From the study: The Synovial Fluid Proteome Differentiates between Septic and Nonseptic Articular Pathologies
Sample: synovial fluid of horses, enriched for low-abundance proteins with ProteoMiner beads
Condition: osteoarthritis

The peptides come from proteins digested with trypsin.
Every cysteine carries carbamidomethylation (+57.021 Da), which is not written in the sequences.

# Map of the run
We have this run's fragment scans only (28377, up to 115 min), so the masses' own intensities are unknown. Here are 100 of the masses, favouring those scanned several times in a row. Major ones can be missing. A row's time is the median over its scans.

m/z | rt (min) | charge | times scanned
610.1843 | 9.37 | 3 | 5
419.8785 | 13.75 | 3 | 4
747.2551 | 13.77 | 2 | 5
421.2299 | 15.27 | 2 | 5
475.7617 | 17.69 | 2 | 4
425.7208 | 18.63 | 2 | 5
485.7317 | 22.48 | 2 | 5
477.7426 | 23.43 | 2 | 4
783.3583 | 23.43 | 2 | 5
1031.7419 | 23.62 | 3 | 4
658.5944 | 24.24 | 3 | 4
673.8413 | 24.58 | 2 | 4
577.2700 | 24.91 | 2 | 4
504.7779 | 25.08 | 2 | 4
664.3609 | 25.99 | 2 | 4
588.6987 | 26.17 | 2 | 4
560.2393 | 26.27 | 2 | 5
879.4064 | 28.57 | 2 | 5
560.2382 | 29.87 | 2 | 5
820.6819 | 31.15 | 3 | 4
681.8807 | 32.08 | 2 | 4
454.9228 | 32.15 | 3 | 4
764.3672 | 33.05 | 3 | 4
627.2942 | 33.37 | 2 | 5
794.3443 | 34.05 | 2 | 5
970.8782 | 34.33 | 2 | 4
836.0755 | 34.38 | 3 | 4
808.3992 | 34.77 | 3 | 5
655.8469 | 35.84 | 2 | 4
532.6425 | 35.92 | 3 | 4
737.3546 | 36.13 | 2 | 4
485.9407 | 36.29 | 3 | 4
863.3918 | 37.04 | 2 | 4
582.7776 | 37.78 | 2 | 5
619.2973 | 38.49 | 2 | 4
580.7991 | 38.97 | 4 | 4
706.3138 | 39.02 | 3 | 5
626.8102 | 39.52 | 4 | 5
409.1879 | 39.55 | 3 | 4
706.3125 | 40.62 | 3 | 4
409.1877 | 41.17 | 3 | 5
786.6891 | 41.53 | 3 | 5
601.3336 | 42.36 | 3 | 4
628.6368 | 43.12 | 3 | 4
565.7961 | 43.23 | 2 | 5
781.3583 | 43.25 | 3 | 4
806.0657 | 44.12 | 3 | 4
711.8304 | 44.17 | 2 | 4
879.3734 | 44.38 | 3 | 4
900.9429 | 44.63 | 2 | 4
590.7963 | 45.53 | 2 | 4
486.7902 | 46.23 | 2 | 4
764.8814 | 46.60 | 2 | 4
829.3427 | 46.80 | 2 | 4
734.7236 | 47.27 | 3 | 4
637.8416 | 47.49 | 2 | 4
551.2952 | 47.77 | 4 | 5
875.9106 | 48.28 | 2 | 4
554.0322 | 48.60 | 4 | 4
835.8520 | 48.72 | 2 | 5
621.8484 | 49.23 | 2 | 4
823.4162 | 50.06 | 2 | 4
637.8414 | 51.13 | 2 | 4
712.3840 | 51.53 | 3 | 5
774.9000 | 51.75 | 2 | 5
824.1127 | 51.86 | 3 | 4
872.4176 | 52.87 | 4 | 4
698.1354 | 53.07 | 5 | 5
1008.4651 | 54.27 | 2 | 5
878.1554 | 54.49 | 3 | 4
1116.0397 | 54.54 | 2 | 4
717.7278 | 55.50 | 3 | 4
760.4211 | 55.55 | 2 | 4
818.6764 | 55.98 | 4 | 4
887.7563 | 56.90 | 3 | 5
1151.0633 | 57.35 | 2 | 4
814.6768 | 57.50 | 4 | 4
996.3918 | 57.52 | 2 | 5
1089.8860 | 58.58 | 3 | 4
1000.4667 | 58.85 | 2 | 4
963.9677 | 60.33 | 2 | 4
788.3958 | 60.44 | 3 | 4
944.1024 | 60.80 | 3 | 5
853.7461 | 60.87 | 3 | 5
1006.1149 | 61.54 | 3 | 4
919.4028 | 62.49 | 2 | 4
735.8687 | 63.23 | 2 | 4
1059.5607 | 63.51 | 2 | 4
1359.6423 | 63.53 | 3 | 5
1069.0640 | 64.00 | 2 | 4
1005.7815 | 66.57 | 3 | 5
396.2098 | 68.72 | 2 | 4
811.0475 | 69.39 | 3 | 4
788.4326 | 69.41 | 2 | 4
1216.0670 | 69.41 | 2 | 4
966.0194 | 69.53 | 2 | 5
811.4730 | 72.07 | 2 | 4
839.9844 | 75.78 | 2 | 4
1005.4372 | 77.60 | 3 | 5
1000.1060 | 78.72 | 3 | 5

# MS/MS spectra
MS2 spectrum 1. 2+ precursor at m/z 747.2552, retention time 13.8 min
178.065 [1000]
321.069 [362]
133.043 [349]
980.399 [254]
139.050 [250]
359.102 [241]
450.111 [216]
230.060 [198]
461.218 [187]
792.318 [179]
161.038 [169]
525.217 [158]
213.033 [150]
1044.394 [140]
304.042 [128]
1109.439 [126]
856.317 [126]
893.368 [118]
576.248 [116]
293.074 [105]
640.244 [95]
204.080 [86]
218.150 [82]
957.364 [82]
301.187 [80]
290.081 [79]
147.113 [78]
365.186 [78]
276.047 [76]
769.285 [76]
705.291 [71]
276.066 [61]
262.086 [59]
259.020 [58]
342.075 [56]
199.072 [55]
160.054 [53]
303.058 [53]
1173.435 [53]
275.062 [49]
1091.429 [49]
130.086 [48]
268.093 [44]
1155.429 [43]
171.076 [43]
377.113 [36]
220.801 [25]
Match: CCESTSEDCM[Oxidation]AK (0.99)
Source protein: Vitamin D-binding protein (GC, F6T0P6)
Ions assigned: 130.086 = y1-NH3 | 133.043 = a1 | 147.113 = y1 | 218.150 = y2 | 293.074 = a2 | 301.187 = y3-CH4SO | 303.058 = b2-H2O | 321.069 = b2 | 359.102 = int. CES-H2O | 365.186 = y3 | 377.113 = int. CES | 450.111 = b3 | 461.218 = y4-CH4SO | 525.217 = y4 | 576.248 = y5-CH4SO | 640.244 = y5 | 705.291 = y6-CH4SO | 769.285 = y6 | 792.318 = y7-CH4SO | 856.317 = y7 | 893.368 = y8-CH4SO | 957.364 = y8 | 980.399 = y9-CH4SO | 1044.394 = y9 | 1109.439 = y10-CH4SO | 1155.429 = y10-H2O | 1173.435 = y10

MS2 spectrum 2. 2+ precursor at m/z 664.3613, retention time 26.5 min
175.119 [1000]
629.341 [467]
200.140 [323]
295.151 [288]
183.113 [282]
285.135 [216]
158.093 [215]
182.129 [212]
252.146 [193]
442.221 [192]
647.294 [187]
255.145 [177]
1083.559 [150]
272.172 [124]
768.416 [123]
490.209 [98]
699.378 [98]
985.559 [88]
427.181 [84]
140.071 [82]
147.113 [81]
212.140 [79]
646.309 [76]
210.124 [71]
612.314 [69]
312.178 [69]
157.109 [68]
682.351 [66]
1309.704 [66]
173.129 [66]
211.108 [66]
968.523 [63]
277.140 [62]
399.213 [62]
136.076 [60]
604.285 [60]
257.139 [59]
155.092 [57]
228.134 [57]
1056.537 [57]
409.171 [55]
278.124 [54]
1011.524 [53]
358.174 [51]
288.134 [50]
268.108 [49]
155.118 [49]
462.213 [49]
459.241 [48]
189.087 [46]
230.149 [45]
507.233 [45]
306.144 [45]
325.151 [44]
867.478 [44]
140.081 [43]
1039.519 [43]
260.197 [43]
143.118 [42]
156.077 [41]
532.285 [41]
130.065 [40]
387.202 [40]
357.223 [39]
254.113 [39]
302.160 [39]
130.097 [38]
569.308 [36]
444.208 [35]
Match: QVDTVRPPYPR (0.99)
Source protein: Vitronectin (VTN, F6V881)
Ions assigned: 136.076 = imm. Y | 157.109 = y1-H2O | 158.093 = y1-NH3 | 175.119 = y1 | 200.140 = a2 | 210.124 = b2-H2O | 211.108 = b2-NH3 | 228.134 = b2 | 255.145 = y2-NH3 | 272.172 = y2 | 325.151 = b3-H2O | 357.223 = int. TVR | 358.174 = int. PPY | 427.181 = b4-NH3 | 444.208 = b4 | 532.285 = y4 | 612.314 = y5-NH3 | 629.341 = y5 | 682.351 = b6-NH3 | 699.378 = b6 | 768.416 = y6-NH3 | 867.478 = y7-NH3 | 968.523 = y8-NH3 | 985.559 = y8 | 1039.519 = b9-NH3 | 1056.537 = b9 | 1083.559 = y9-NH3

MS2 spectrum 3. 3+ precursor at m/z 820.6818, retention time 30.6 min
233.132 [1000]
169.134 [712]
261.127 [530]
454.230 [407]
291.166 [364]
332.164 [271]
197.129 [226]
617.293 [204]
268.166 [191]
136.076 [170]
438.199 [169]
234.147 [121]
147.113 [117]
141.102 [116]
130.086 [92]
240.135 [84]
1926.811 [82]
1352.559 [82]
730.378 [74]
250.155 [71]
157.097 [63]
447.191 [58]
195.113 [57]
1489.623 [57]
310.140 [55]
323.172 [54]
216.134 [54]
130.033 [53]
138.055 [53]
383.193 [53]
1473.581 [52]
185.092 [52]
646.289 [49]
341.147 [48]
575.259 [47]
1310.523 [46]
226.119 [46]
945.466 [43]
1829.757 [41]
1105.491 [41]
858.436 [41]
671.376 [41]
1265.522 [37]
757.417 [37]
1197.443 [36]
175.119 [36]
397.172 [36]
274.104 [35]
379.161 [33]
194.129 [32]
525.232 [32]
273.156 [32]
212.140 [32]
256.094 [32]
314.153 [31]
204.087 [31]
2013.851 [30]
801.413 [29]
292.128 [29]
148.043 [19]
Match: M[Oxidation]LADSPPQDHSCCSGALYYGSK (0.99)
Source protein: Inter-alpha-trypsin inhibitor heavy chain 2 (ITIH2, F7DAF6)
Ions assigned: 130.086 = y1-NH3 | 136.076 = imm. Y | 147.113 = y1 | 157.097 = int. SP-CO | 185.092 = int. SP | 195.113 = int. PP | 197.129 = b2-CH4SO | 216.134 = y2-H2O | 226.119 = int. PQ | 233.132 = a2 | 234.147 = y2 | 256.094 = int. ADS-H2O | 261.127 = b2 | 268.166 = b3-CH4SO | 273.156 = y3-H2O | 274.104 = int. ADS | 291.166 = y3 | 314.153 = b3-H2O | 323.172 = int. PPQ | 332.164 = b3 | 341.147 = int. PQD | 383.193 = b4-CH4SO | 397.172 = int. DSPP | 438.199 = int. PPQD | 447.191 = b4 | 454.230 = y4 | 575.259 = int. PPQDH | 617.293 = y5 | 730.378 = y6 | 801.413 = y7 | 858.436 = y8 | 945.466 = y9 | 1105.491 = y10 | 1265.522 = y11 | 1352.559 = y12 | 1489.623 = y13 | 1829.757 = y16 | 1926.811 = y17 | 2013.851 = y18

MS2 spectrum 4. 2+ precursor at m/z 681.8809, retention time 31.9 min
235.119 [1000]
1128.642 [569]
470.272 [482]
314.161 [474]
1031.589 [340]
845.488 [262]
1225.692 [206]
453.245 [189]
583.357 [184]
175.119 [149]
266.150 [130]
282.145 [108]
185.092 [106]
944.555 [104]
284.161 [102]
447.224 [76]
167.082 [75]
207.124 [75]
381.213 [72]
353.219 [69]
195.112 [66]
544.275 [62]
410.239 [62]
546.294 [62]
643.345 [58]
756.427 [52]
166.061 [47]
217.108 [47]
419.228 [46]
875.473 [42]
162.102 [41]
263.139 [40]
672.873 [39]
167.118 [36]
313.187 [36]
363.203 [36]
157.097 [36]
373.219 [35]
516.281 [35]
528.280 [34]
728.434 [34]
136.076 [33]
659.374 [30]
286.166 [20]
Match: HPPSVYVLPPTR (0.99)
Source protein: Ig mu chain C region (IGHM, A0A3Q2H908)
Ions assigned: 136.076 = imm. Y | 157.097 = int. PS-CO | 167.082 = int. PS-H2O | 167.118 = int. PP-CO | 175.119 = y1 | 185.092 = int. PS | 195.112 = int. PP | 207.124 = a2 | 217.108 = b2-H2O | 235.119 = b2 | 263.139 = int. VY | 266.150 = int. PSV-H2O | 282.145 = int. PPS | 284.161 = int. PSV | 314.161 = b3-H2O | 373.219 = y3 | 381.213 = int. PPSV | 447.224 = int. PSVY | 453.245 = y4-NH3 | 470.272 = y4 | 544.275 = int. PPSVY | 546.294 = int. PSVYV | 583.357 = y5 | 643.345 = int. PPSVYV | 659.374 = int. PSVYVL | 672.873 = precursor-H2O 2+ | 845.488 = y7 | 875.473 = b8-H2O | 944.555 = y8 | 1031.589 = y9 | 1128.642 = y10 | 1225.692 = y11

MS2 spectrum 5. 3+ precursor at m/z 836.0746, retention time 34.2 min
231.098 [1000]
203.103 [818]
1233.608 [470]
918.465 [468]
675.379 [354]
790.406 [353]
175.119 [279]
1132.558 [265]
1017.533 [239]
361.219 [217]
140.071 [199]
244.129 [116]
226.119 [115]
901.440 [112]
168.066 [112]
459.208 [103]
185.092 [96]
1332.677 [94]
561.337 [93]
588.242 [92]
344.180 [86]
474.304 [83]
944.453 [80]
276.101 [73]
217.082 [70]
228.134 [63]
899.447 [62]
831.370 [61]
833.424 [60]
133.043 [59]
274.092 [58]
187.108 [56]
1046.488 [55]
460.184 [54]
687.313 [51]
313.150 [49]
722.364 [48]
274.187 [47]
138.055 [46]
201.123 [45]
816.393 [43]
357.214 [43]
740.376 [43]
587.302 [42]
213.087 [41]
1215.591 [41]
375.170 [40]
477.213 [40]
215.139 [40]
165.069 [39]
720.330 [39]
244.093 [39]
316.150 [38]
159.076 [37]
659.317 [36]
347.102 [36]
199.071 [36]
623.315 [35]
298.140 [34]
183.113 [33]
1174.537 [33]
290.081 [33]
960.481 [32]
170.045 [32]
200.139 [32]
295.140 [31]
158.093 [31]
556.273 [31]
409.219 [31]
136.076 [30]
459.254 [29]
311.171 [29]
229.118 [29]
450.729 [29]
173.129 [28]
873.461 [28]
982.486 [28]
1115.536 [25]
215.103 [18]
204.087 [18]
Match: TEIDKPSQM[Oxidation]QVTDVQDNSISVR (0.99)
Source protein: Fibronectin (FN1, Q28377)
Ions assigned: 158.093 = y1-NH3 | 173.129 = int. VT-CO | 175.119 = y1 | 183.113 = int. VT-H2O | 185.092 = int. PS | 187.108 = int. SV | 199.071 = int. TD-H2O | 200.139 = int. QV-CO | 201.123 = int. VT | 203.103 = a2 | 213.087 = b2-H2O | 215.103 = int. DV | 217.082 = int. TD | 228.134 = int. QV | 229.118 = int. ID | 231.098 = b2 | 244.093 = int. QD | 244.129 = int. DK | 274.187 = y2 | 276.101 = int. QM[Oxidation] | 295.140 = int. PSQ-H2O | 298.140 = int. VTD-H2O | 313.150 = int. PSQ | 316.150 = int. VTD | 344.180 = b3 | 357.214 = int. IDK | 361.219 = y3 | 375.170 = int. M[Oxidation]QV | 450.729 = y8-H2O 2+ | 459.208 = b4 | 460.184 = int. PSQM[Oxidation] | 474.304 = y4 | 561.337 = y5 | 587.302 = b5 | 588.242 = int. PSQM[Oxidation]Q | 675.379 = y6 | 687.313 = int. PSQM[Oxidation]QV | 722.364 = y13-NH3 2+ | 790.406 = y7 | 899.447 = b8 | 901.440 = y8-NH3 | 918.465 = y8 | 982.486 = b9-CH4SO | 1017.533 = y9 | 1046.488 = b9 | 1115.536 = y10-NH3 | 1132.558 = y10 | 1174.537 = b10 | 1215.591 = y11-H2O | 1233.608 = y11 | 1332.677 = y12

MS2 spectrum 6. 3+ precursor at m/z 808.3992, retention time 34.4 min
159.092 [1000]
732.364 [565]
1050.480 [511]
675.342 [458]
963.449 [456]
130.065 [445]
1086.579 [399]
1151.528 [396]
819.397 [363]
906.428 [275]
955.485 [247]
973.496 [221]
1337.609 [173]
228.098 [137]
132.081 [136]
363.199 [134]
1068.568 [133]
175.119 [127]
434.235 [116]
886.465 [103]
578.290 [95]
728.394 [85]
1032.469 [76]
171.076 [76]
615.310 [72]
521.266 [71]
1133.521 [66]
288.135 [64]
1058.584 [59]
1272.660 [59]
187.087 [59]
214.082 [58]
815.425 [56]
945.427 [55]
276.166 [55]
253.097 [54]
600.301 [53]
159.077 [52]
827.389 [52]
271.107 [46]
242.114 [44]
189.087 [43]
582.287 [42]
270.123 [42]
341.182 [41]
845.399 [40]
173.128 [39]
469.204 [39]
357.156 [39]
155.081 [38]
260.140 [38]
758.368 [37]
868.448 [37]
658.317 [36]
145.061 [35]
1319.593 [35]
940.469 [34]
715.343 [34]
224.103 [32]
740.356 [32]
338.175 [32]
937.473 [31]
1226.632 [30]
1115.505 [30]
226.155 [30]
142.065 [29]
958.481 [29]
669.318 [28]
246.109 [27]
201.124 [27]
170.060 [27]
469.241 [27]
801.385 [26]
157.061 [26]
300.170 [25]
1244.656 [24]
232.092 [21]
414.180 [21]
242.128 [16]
Match: KPGSSGTLSASIWTSGSSGPGSASTR (0.99)
Source protein: Fibrinogen alpha chain (FGA, A0A3Q2HTG2)
Ions assigned: 145.061 = int. GS | 155.081 = int. PG | 159.077 = int. GT | 159.092 = imm. W | 171.076 = int. TS-H2O | 173.128 = int. LS-CO | 175.119 = y1 | 189.087 = int. TS | 201.124 = int. LS | 214.082 = int. GSS-H2O | 224.103 = int. PGS-H2O | 226.155 = b2 | 228.098 = int. SGT-H2O | 232.092 = int. GSS | 242.114 = int. PGS | 246.109 = int. SGT | 260.140 = int. WT-CO | 270.123 = int. WT-H2O | 276.166 = y2 | 288.135 = int. WT | 300.170 = int. IW | 338.175 = y7 2+ | 363.199 = y3 | 434.235 = y4 | 521.266 = y5 | 578.290 = y6 | 615.310 = b7 | 658.317 = y7-NH3 | 675.342 = y7 | 715.343 = y8-NH3 | 728.394 = b8 | 732.364 = y8 | 801.385 = y9-H2O | 815.425 = b9 | 819.397 = y9 | 868.448 = b10-H2O | 886.465 = b10 | 906.428 = y10 | 955.485 = b11-H2O | 963.449 = y11 | 973.496 = b11 | 1032.469 = y12-H2O | 1050.480 = y12 | 1058.584 = a12 | 1068.568 = b12-H2O | 1086.579 = b12 | 1133.521 = y13-H2O | 1151.528 = y13 | 1244.656 = a13 | 1272.660 = b13 | 1319.593 = y14-H2O | 1337.609 = y14

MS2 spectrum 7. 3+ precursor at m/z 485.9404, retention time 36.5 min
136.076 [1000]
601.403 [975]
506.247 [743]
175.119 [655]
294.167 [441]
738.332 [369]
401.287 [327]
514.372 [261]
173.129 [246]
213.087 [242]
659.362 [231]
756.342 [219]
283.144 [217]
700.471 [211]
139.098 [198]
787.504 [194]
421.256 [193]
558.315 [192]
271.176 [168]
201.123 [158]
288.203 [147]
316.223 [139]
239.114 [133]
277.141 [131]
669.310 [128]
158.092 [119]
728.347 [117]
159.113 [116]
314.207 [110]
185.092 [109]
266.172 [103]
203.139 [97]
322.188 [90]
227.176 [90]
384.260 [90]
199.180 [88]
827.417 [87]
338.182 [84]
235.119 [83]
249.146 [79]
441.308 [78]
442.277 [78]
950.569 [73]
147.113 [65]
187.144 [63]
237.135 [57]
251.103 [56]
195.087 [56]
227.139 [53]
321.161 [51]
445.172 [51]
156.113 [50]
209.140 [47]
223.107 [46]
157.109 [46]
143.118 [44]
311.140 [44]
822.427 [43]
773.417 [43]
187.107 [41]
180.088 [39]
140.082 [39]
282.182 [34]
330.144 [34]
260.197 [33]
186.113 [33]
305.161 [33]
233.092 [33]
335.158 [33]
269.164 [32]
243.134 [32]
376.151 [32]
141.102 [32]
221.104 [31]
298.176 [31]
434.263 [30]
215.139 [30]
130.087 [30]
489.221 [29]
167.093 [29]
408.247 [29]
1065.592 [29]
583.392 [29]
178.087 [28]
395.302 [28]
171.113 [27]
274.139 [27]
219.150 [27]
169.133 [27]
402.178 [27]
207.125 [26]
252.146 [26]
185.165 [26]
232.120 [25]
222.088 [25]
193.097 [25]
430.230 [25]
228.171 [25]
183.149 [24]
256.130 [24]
Match: RHPDYSVSLLLR (0.99)
Source protein: Albumin (ALB, P35747)
Ions assigned: 136.076 = imm. Y | 157.109 = y1-H2O | 158.092 = y1-NH3 | 173.129 = int. SL-CO | 175.119 = y1 | 185.092 = int. PD-CO | 187.107 = b3-H2O 2+ | 199.180 = int. LL-CO | 201.123 = int. SL | 207.125 = int. HP-CO | 213.087 = int. PD | 223.107 = int. YS-CO | 227.176 = int. LL | 233.092 = int. YS-H2O | 235.119 = int. HP | 251.103 = int. YS | 256.130 = int. SVS-H2O | 266.172 = a2 | 271.176 = y2-NH3 | 274.139 = int. SVS | 277.141 = b2-NH3 | 288.203 = y2 | 294.167 = b2 | 314.207 = int. SLL | 335.158 = b5 2+ | 376.151 = int. PDY | 384.260 = y3-NH3 | 401.287 = y3 | 489.221 = b4-NH3 | 506.247 = b4 | 514.372 = y4 | 583.392 = y5-H2O | 601.403 = y5 | 669.310 = b5 | 700.471 = y6 | 728.347 = a6 | 738.332 = b6-H2O | 756.342 = b6 | 787.504 = y7 | 950.569 = y8 | 1065.592 = y9

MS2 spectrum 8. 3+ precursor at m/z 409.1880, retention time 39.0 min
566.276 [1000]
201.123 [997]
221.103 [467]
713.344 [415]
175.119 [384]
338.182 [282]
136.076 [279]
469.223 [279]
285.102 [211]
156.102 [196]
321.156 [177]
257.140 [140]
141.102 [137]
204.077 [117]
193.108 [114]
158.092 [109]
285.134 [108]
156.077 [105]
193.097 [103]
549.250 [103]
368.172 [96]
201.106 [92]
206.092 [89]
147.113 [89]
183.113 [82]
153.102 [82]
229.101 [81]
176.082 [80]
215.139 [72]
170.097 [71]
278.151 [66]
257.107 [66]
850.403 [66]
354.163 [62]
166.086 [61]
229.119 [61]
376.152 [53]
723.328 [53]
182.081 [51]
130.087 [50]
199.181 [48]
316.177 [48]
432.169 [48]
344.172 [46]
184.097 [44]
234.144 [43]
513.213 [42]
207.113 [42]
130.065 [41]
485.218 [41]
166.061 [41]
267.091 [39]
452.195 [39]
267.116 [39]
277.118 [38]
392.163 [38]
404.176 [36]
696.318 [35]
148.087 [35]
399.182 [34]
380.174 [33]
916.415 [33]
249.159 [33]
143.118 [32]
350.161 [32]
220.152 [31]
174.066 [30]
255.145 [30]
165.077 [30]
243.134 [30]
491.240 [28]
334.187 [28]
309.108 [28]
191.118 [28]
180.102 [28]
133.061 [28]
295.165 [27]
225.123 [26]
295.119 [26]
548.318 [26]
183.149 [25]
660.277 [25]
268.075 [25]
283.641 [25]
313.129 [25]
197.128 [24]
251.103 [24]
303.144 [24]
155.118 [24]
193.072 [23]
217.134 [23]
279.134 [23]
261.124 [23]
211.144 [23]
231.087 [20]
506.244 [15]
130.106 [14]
Match: N[Deamidated]IM[Oxidation]HFPMYR (0.98)
Source protein: Clusterin (CLU, Q29482)
Ions assigned: 136.076 = imm. Y | 158.092 = y1-NH3 | 175.119 = y1 | 201.106 = int. PM-CO | 201.123 = a2 | 229.101 = int. PM | 229.119 = b2 | 257.107 = b4 2+ | 257.140 = int. HF-CO | 261.124 = int. IM[Oxidation] | 283.641 = y4 2+ | 285.102 = int. M[Oxidation]H | 285.134 = int. HF | 321.156 = y2-NH3 | 338.182 = y2 | 376.152 = b3 | 392.163 = int. PMY | 432.169 = int. M[Oxidation]HF | 452.195 = y3-NH3 | 469.223 = y3 | 485.218 = a4 | 513.213 = b4 | 549.250 = y4-NH3 | 566.276 = y4 | 660.277 = b5 | 696.318 = y5-NH3 | 713.344 = y5 | 850.403 = y6

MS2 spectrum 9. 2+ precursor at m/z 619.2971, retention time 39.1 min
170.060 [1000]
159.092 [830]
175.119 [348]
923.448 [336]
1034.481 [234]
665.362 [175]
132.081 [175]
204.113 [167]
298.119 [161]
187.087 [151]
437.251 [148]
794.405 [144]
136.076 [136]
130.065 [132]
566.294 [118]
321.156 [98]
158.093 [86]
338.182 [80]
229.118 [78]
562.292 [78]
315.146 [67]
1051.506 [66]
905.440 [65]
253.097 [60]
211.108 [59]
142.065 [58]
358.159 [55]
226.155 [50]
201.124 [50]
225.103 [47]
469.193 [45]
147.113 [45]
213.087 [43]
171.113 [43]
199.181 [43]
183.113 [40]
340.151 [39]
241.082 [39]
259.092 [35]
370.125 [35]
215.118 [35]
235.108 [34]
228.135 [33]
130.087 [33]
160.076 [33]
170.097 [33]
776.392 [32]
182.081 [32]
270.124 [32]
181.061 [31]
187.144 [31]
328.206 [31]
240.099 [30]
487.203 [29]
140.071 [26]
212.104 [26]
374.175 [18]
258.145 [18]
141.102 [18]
Match: WQEEVEVYR (0.99)
Source protein: Apolipoprotein A-I (APOA1, A0A9L0RR06)
Ions assigned: 136.076 = imm. Y | 158.093 = y1-NH3 | 159.092 = imm. W | 175.119 = y1 | 201.124 = int. EV-CO | 211.108 = int. EV-H2O | 229.118 = int. EV | 241.082 = int. EE-H2O | 259.092 = int. EE | 298.119 = b2-NH3 | 315.146 = b2 | 321.156 = y2-NH3 | 338.182 = y2 | 340.151 = int. EEV-H2O | 358.159 = int. EEV | 437.251 = y3 | 487.203 = int. EEVE | 566.294 = y4 | 665.362 = y5 | 776.392 = y6-H2O | 794.405 = y6 | 905.440 = y7-H2O | 923.448 = y7 | 1034.481 = y8-NH3 | 1051.506 = y8

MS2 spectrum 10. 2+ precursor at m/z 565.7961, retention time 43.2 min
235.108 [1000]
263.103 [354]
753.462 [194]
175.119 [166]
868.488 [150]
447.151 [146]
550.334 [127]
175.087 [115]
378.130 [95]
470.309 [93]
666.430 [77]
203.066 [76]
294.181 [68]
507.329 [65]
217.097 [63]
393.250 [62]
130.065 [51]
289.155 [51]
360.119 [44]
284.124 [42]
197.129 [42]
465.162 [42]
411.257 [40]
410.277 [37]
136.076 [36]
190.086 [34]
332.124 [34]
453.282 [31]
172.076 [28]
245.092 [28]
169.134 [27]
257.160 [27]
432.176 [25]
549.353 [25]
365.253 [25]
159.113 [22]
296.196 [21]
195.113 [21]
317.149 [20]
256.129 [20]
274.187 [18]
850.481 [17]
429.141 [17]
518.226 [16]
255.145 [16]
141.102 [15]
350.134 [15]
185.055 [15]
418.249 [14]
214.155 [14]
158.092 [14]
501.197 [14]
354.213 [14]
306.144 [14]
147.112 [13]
Match: DFDSVPPVVR (0.99)
Source protein: Complement C3 (C3, A0A9L0RG95)
Ions assigned: 158.092 = y1-NH3 | 169.134 = int. VP-CO | 175.119 = y1 | 185.055 = int. DS-H2O | 195.113 = int. PP | 197.129 = int. VP | 203.066 = int. DS | 235.108 = a2 | 245.092 = b2-H2O | 257.160 = y2-NH3 | 263.103 = b2 | 274.187 = y2 | 294.181 = int. VPP | 296.196 = int. PVV | 350.134 = a3 | 360.119 = b3-H2O | 378.130 = b3 | 393.250 = int. VPPV | 447.151 = b4-H2O | 453.282 = y4-NH3 | 465.162 = b4 | 470.309 = y4 | 550.334 = y5-NH3 | 666.430 = y6 | 753.462 = y7 | 850.481 = y8-H2O | 868.488 = y8

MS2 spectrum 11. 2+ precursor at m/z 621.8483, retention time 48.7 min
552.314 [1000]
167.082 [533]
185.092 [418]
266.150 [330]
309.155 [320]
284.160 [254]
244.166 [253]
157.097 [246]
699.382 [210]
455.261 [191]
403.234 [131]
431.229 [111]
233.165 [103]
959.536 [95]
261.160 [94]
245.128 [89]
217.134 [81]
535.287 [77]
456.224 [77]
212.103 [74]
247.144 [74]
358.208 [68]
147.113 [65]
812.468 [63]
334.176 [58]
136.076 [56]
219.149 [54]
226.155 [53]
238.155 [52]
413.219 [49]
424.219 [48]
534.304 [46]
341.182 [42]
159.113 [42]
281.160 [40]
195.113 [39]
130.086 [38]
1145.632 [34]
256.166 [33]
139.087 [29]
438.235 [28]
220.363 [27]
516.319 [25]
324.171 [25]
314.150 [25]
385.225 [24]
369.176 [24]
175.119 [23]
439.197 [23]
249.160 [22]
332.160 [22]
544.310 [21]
Match: PSVFIFPPNPK (0.99)
Source protein: Immunoglobulin heavy constant mu (IGHM, A0A3Q2I9S7)
Ions assigned: 130.086 = y1-NH3 | 147.113 = y1 | 157.097 = a2 | 167.082 = b2-H2O | 185.092 = b2 | 195.113 = int. PP | 212.103 = int. PN | 217.134 = int. FP-CO | 219.149 = int. VF-CO | 226.155 = y2-H2O | 233.165 = int. FI-CO | 244.166 = y2 | 245.128 = int. FP | 247.144 = int. VF | 256.166 = a3 | 261.160 = int. FI | 266.150 = b3-H2O | 284.160 = b3 | 309.155 = int. PPN | 334.176 = int. SVF | 341.182 = y3-NH3 | 358.208 = y3 | 403.234 = a4 | 413.219 = b4-H2O | 431.229 = b4 | 438.235 = y4-NH3 | 455.261 = y4 | 456.224 = int. FPPN | 516.319 = a5 | 535.287 = y5-NH3 | 544.310 = b5 | 552.314 = y5 | 699.382 = y6 | 812.468 = y7 | 959.536 = y8 | 1145.632 = y10

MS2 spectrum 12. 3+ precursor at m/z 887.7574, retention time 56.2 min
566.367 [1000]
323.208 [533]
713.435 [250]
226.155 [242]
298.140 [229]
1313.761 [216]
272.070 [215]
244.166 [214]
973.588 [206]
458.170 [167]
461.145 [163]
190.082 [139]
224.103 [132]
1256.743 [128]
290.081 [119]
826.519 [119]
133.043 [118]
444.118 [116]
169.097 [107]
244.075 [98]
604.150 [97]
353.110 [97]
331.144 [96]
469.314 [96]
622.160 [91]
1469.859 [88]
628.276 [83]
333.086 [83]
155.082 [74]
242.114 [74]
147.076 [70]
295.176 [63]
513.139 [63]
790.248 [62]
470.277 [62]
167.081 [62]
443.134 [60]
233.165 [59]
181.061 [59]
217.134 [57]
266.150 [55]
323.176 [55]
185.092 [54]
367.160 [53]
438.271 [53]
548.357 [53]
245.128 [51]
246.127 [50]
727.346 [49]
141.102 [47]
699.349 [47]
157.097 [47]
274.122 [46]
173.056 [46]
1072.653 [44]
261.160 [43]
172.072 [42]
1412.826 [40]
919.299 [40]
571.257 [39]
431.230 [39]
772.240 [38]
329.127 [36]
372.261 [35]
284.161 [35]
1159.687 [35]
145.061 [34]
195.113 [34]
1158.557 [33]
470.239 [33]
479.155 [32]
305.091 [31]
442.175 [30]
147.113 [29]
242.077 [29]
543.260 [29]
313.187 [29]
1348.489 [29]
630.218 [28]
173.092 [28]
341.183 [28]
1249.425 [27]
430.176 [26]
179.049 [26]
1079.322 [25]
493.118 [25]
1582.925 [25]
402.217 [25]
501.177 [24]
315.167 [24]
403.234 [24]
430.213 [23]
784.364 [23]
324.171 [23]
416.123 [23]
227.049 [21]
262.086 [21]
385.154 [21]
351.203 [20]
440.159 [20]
Match: ECN[Deamidated]GCPAECLGVGPSVFIFPPKPK (0.90)
Source protein: Immunoglobulin heavy constant mu (IGHM, A0A5F5PLA4)
Ions assigned: 133.043 = imm. C(cam) | 141.102 = int. PA-CO | 145.061 = int. N[Deamidated]G-CO | 147.113 = y1 | 155.082 = int. GP | 157.097 = int. GV | 167.081 = int. PS-H2O | 169.097 = int. PA | 173.056 = int. N[Deamidated]G | 185.092 = int. PS | 195.113 = int. PP | 217.134 = int. FP-CO | 224.103 = int. GPS-H2O | 226.155 = y2-H2O | 233.165 = int. FI-CO | 242.114 = int. GPS | 244.166 = y2 | 245.128 = int. FP | 246.127 = int. CL-CO | 261.160 = int. FI | 262.086 = a2 | 266.150 = int. PSV-H2O | 272.070 = b2-H2O | 274.122 = int. CL | 284.161 = int. PSV | 290.081 = b2 | 298.140 = int. PAE | 323.208 = int. PPK | 329.127 = int. CPA | 331.144 = int. CLG | 333.086 = int. CN[Deamidated]G | 341.183 = int. VGPS | 372.261 = y3 | 430.213 = int. CLGV | 431.230 = int. PSVF | 444.118 = b4-H2O | 458.170 = int. CPAE | 469.314 = y4 | 470.277 = int. FPPK | 493.118 = int. CN[Deamidated]GC | 566.367 = y5 | 571.257 = int. PAECL | 604.150 = b5-H2O | 622.160 = b5 | 628.276 = int. PAECLG | 713.435 = y6 | 772.240 = b7-H2O | 790.248 = b7 | 826.519 = y7 | 919.299 = b8 | 973.588 = y8 | 1072.653 = y9 | 1079.322 = b9 | 1159.687 = y10 | 1249.425 = b11 | 1256.743 = y11 | 1313.761 = y12 | 1348.489 = b12 | 1412.826 = y13 | 1469.859 = y14 | 1582.925 = y15

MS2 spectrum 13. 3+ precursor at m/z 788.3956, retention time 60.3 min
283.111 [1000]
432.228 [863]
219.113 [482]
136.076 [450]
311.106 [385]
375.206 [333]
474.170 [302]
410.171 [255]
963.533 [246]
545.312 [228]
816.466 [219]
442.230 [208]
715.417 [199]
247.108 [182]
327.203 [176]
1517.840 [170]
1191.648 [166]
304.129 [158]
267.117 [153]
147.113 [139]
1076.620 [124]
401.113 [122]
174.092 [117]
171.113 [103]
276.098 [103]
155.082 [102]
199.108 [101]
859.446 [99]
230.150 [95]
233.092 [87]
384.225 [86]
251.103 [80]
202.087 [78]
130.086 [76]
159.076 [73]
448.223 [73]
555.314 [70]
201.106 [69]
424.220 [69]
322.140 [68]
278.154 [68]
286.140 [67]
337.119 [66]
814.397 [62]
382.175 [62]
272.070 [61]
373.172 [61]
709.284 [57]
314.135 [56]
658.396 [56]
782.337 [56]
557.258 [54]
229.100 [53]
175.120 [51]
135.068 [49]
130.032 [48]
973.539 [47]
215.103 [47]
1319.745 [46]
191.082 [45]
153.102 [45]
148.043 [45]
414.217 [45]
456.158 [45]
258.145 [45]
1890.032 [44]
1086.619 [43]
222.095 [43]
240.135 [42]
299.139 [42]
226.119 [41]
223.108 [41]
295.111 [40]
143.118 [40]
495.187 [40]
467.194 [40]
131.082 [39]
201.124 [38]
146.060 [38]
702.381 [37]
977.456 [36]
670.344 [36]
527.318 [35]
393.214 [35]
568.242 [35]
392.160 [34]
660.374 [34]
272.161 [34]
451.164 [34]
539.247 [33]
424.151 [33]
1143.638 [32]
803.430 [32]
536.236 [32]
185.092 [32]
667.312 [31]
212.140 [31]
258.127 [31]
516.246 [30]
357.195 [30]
Match: M[Oxidation]YYSAVDPTKDIFTGLIGPMK (0.99)
Source protein: Ceruloplasmin (CP, F6PQ46)
Ions assigned: 130.086 = y1-NH3 | 131.082 = int. SA-CO | 136.076 = imm. Y | 143.118 = int. AV-CO | 147.113 = y1 | 155.082 = int. GP | 159.076 = int. SA | 171.113 = int. AV | 199.108 = int. PT | 201.106 = int. PM-CO | 212.140 = int. TK-H2O | 215.103 = int. VD | 223.108 = int. YS-CO | 229.100 = int. PM | 230.150 = int. TK | 233.092 = int. YS-H2O | 240.135 = int. SAV-H2O | 247.108 = b2-CH4SO | 251.103 = int. YS | 258.145 = int. SAV | 272.161 = int. TGL | 278.154 = y2 | 283.111 = a2 | 286.140 = int. AVD | 304.129 = int. YSA-H2O | 311.106 = b2 | 314.135 = int. DPT | 322.140 = int. YSA | 327.203 = int. PTK | 357.195 = y3-H2O | 373.172 = int. SAVD | 375.206 = y3 | 410.171 = b3-CH4SO | 414.217 = y4-H2O | 432.228 = y4 | 442.230 = int. DPTK | 456.158 = b3-H2O | 474.170 = b3 | 545.312 = y5 | 555.314 = int. PTKDI | 568.242 = b5-CH4SO | 658.396 = y6 | 660.374 = y12 2+ | 667.312 = b6-CH4SO | 702.381 = y13-NH3 2+ | 715.417 = y7 | 782.337 = b7-CH4SO | 816.466 = y8 | 963.533 = y9 | 1076.620 = y10 | 1191.648 = y11 | 1319.745 = y12 | 1517.840 = y14

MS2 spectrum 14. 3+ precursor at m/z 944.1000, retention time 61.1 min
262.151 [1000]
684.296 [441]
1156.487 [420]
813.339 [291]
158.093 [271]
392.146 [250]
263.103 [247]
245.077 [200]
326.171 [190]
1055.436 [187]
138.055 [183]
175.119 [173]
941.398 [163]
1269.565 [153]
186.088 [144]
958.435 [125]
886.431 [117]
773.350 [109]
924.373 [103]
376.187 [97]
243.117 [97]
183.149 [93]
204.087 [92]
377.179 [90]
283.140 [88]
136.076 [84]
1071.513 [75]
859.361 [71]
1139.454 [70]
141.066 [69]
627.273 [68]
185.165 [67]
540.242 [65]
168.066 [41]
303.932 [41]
Match: NAPLDSNM[Oxidation]VIFDEVITNQEGSYDSR (0.99)
Source protein: Complement C1q subcomponent subunit A (C1QA, A0A9L0RPF6)
Ions assigned: 136.076 = imm. Y | 158.093 = a2 | 175.119 = y1 | 186.088 = b2 | 245.077 = int. DE | 262.151 = y2 | 263.103 = int. FD | 283.140 = b3 | 326.171 = int. PLD | 376.187 = int. IFD | 377.179 = y3 | 392.146 = int. FDE | 540.242 = y4 | 627.273 = y5 | 684.296 = y6 | 813.339 = y7 | 859.361 = b8 | 924.373 = y8-NH3 | 941.398 = y8 | 958.435 = b9 | 1055.436 = y9 | 1071.513 = b10 | 1139.454 = y10-NH3 | 1156.487 = y10 | 1269.565 = y11

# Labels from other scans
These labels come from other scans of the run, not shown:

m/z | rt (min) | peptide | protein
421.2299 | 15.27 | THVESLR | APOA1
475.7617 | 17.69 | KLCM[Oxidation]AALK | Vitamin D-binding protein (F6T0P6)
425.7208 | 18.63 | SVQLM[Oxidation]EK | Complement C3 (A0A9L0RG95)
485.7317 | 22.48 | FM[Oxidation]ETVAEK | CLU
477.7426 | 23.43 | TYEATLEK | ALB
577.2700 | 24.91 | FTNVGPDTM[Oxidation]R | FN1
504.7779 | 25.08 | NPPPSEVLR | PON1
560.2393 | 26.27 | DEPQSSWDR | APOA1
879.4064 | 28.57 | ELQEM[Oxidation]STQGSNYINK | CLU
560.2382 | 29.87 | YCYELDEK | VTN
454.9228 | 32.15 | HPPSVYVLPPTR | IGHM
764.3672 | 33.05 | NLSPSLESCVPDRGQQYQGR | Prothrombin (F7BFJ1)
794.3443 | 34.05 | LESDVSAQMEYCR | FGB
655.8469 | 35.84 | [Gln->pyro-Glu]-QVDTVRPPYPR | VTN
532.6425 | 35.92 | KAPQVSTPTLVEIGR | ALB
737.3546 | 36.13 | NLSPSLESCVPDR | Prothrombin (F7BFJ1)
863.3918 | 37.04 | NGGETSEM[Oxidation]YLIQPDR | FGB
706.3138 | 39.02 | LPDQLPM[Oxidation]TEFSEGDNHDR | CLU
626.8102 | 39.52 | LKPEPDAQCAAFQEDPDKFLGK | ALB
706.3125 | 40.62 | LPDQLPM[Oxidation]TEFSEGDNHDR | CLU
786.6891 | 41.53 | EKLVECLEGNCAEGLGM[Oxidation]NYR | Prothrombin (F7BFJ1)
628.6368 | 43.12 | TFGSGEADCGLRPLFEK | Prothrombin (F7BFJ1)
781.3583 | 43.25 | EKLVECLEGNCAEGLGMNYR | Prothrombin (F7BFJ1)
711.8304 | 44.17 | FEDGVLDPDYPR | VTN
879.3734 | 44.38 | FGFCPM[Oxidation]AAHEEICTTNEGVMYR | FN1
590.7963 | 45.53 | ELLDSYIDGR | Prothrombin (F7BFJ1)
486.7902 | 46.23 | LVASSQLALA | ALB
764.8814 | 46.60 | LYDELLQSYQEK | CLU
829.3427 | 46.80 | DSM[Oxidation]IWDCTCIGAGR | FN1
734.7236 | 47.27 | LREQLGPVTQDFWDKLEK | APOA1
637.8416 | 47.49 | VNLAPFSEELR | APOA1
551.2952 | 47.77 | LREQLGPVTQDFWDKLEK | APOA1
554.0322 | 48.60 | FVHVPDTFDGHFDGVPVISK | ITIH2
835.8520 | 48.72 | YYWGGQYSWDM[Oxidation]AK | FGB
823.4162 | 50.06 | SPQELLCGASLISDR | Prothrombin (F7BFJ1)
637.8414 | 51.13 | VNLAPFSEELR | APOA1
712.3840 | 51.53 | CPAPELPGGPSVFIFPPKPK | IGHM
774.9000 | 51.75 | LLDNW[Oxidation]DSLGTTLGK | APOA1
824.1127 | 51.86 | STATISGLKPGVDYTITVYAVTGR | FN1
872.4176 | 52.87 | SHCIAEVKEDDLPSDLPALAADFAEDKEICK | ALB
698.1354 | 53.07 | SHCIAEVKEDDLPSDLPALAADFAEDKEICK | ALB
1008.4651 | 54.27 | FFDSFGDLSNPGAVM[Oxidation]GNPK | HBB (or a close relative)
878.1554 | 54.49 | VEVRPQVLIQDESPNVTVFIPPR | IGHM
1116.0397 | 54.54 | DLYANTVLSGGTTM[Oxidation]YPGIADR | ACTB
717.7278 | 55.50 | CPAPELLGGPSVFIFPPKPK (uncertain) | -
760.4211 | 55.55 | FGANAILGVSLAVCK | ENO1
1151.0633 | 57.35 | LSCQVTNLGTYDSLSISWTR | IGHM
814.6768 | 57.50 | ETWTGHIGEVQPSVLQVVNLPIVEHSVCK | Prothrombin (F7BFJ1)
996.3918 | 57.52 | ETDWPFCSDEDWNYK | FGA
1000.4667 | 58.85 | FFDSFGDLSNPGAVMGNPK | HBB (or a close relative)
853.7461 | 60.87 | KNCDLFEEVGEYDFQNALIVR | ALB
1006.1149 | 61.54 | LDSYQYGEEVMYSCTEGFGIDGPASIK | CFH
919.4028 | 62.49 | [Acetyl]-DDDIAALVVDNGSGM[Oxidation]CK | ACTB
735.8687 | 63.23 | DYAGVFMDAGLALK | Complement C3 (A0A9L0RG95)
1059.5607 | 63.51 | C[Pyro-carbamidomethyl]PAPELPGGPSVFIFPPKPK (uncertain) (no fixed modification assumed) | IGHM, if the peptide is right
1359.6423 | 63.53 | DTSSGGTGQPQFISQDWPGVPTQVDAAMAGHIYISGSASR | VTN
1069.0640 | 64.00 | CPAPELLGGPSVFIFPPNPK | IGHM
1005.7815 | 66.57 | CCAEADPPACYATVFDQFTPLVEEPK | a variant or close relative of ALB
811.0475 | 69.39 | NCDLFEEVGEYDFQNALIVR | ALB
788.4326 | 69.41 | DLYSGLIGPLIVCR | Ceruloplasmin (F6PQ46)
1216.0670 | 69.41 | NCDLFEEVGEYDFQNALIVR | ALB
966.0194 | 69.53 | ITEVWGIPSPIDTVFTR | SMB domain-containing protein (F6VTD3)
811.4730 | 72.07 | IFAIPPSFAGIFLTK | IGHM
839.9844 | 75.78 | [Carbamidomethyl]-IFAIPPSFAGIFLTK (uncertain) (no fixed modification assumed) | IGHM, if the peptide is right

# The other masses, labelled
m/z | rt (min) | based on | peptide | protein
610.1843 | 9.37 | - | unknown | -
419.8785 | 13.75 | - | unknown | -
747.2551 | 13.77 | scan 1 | CCESTSEDCM[Oxidation]AK | Vitamin D-binding protein (F6T0P6)
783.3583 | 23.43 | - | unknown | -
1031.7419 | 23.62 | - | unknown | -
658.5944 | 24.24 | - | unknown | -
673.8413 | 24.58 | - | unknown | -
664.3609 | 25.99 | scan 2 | QVDTVRPPYPR | VTN
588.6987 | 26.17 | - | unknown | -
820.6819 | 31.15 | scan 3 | M[Oxidation]LADSPPQDHSCCSGALYYGSK | ITIH2
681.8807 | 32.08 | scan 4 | HPPSVYVLPPTR | IGHM
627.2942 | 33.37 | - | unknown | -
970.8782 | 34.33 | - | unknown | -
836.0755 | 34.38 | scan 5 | TEIDKPSQM[Oxidation]QVTDVQDNSISVR | FN1
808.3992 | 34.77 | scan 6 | KPGSSGTLSASIWTSGSSGPGSASTR | FGA
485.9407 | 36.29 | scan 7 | RHPDYSVSLLLR | ALB
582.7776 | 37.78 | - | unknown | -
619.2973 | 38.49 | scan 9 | WQEEVEVYR | APOA1
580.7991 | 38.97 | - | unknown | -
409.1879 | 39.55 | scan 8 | N[Deamidated]IM[Oxidation]HFPMYR | CLU
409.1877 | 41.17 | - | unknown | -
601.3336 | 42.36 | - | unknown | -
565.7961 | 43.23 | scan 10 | DFDSVPPVVR | Complement C3 (A0A9L0RG95)
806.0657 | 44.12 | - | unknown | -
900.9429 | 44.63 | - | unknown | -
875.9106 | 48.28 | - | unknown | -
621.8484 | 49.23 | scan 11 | PSVFIFPPNPK | IGHM
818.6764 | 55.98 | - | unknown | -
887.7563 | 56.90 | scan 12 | ECN[Deamidated]GCPAECLGVGPSVFIFPPKPK | IGHM
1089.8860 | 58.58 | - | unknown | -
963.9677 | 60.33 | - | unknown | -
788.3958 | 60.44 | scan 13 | M[Oxidation]YYSAVDPTKDIFTGLIGPMK | Ceruloplasmin (F6PQ46)
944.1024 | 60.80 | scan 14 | NAPLDSNM[Oxidation]VIFDEVITNQEGSYDSR | C1QA
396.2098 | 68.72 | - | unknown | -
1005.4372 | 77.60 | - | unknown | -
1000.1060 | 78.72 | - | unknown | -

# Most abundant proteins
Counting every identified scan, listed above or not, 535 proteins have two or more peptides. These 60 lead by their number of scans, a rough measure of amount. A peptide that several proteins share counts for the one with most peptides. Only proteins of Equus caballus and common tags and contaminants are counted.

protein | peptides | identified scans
Fibronectin (FN1, Q28377) | 158 | 473
Albumin (ALB, P35747) | 99 | 381
Prothrombin (F2, F7BFJ1) | 72 | 360
Apolipoprotein A-I (APOA1, A0A9L0RR06) | 57 | 360
Complement C3 (C3, A0A9L0RG95) | 128 | 258
Complement factor H (CFH, F7E3H8) | 83 | 241
Clusterin (CLU, Q29482) | 39 | 220
Fibrinogen alpha chain (FGA, A0A3Q2HTG2) | 65 | 201
C4a anaphylatoxin (LOC100059239, A0A9L0R7H5) | 101 | 197
Ceruloplasmin (CP, F6PQ46) | 65 | 194
Fibrinogen beta chain (FGB, F6PH38) | 50 | 157
Plasminogen (PLG, A0A9L0SQ87) | 55 | 112
Fibrinogen gamma chain (FGG, F6W2Y1) | 41 | 110
Vitronectin (VTN, F6V881) | 23 | 110
Actin, cytoplasmic 1 (ACTB, P60708) | 31 | 104
Complement C5 (C5, A0A9L0RMF3) | 70 | 97
Apolipoprotein B (APOB, A0A3Q2HRX3) | 85 | 93
Ig mu chain C region (IGHM, A0A3Q2H908) | 22 | 90
Cartilage oligomeric matrix protein (COMP, F6U3D3) | 42 | 89
Vitamin D-binding protein (GC, F6T0P6) | 35 | 88
SMB domain-containing protein (F6VTD3) | 32 | 86
Gelsolin (GSN, Q28372) | 43 | 81
Paraoxonase (PON1, A0A9L0T0M3) | 22 | 81
Basement membrane-specific heparan sulfate proteoglycan core protein (HSPG2, F7DMY7) | 71 | 79
Inter-alpha-trypsin inhibitor heavy chain 2 (ITIH2, F7DAF6) | 40 | 75
Complement component 4 binding protein alpha (C4BPA, A0A3Q2HVB6) | 36 | 72
Alpha-2-macroglobulin (A2M, F6RI47) | 54 | 71
Thrombospondin-4 (THBS4, F7E0P3) | 38 | 67
Immunoglobulin heavy constant mu (IGHM, A0A5F5PLA4) | 23 | 65
Apolipoprotein A-IV (APOA4, A0A5F5PEE6) | 38 | 64
Hemoglobin subunit beta (HBB, P02062) | 20 | 64
phosphopyruvate hydratase (ENO1, A0A3Q2IEM4) | 36 | 63
Immunoglobulin heavy constant mu (IGHM, A0A3Q2I9S7) | 18 | 62
Serotransferrin (TF, P27425) | 46 | 61
Protein AMBP (AMBP, A0A5F5PEG5) | 24 | 60
Pregnancy zone protein (LOC100061763, F6REX3) | 42 | 56
Vimentin (VIM, A0A3Q2HXD5) | 38 | 56
Immunoglobulin heavy constant mu (IGHM, H9GZQ9) | 19 | 55
Complement C1r subcomponent (C1R, F6Z5L1) | 33 | 53
Complement C1s subcomponent (C1S, A0A9L0SXE9) | 28 | 52
Factor VII-activating protease (HABP2, A0A5F5PJC3) | 28 | 52
72 kDa type IV collagenase (MMP2, A0A3Q2H348) | 36 | 50
Pyruvate kinase (PKM, A0A3Q2I196) | 36 | 50
Complement component C8 beta chain (C8B, A0A3Q2LBD1) | 30 | 48
Inter-alpha-trypsin inhibitor heavy chain H1 (ITIH1, A0A9L0S1S1) | 29 | 47
Apolipoprotein E (APOE, F6VBP9) | 18 | 46
Alpha-2-macroglobulin (A2M, F6QAD8) | 35 | 45
Tubulin beta chain (TUBB, A0A3Q2HLJ4) | 31 | 45
Alpha-2-HS-glycoprotein (AHSG, A0A5F5Q0V8) | 18 | 44
Aggrecan core protein (ACAN, F7C3C6) | 29 | 42
Procollagen C-endopeptidase enhancer (PCOLCE, F6WZ69) | 24 | 42
Histidine-rich glycoprotein (hrg, A0A915VF08) | 22 | 40
Vitamin K-dependent protein C (PROC, A0A3Q2HDL4) | 20 | 40
Collagen alpha-3(VI) chain (COL6A3, A0A5F5PTP6) | 35 | 39
Coagulation factor XII (F12, F7DGR1) | 23 | 39
Phospholipid transfer protein (PLTP, F7CR03) | 22 | 38
Fibrillin-1 (FBN1, F7CKI7) | 36 | 37
Fibulin-1 (FBLN1, A0A3Q2GXX5) | 24 | 36
Collagen alpha-1(XIV) chain (COL14A1, A0A9L0RD15) | 31 | 35
EGF-containing fibulin-like extracellular matrix protein 1 (EFEMP1, F6PVG3) | 19 | 35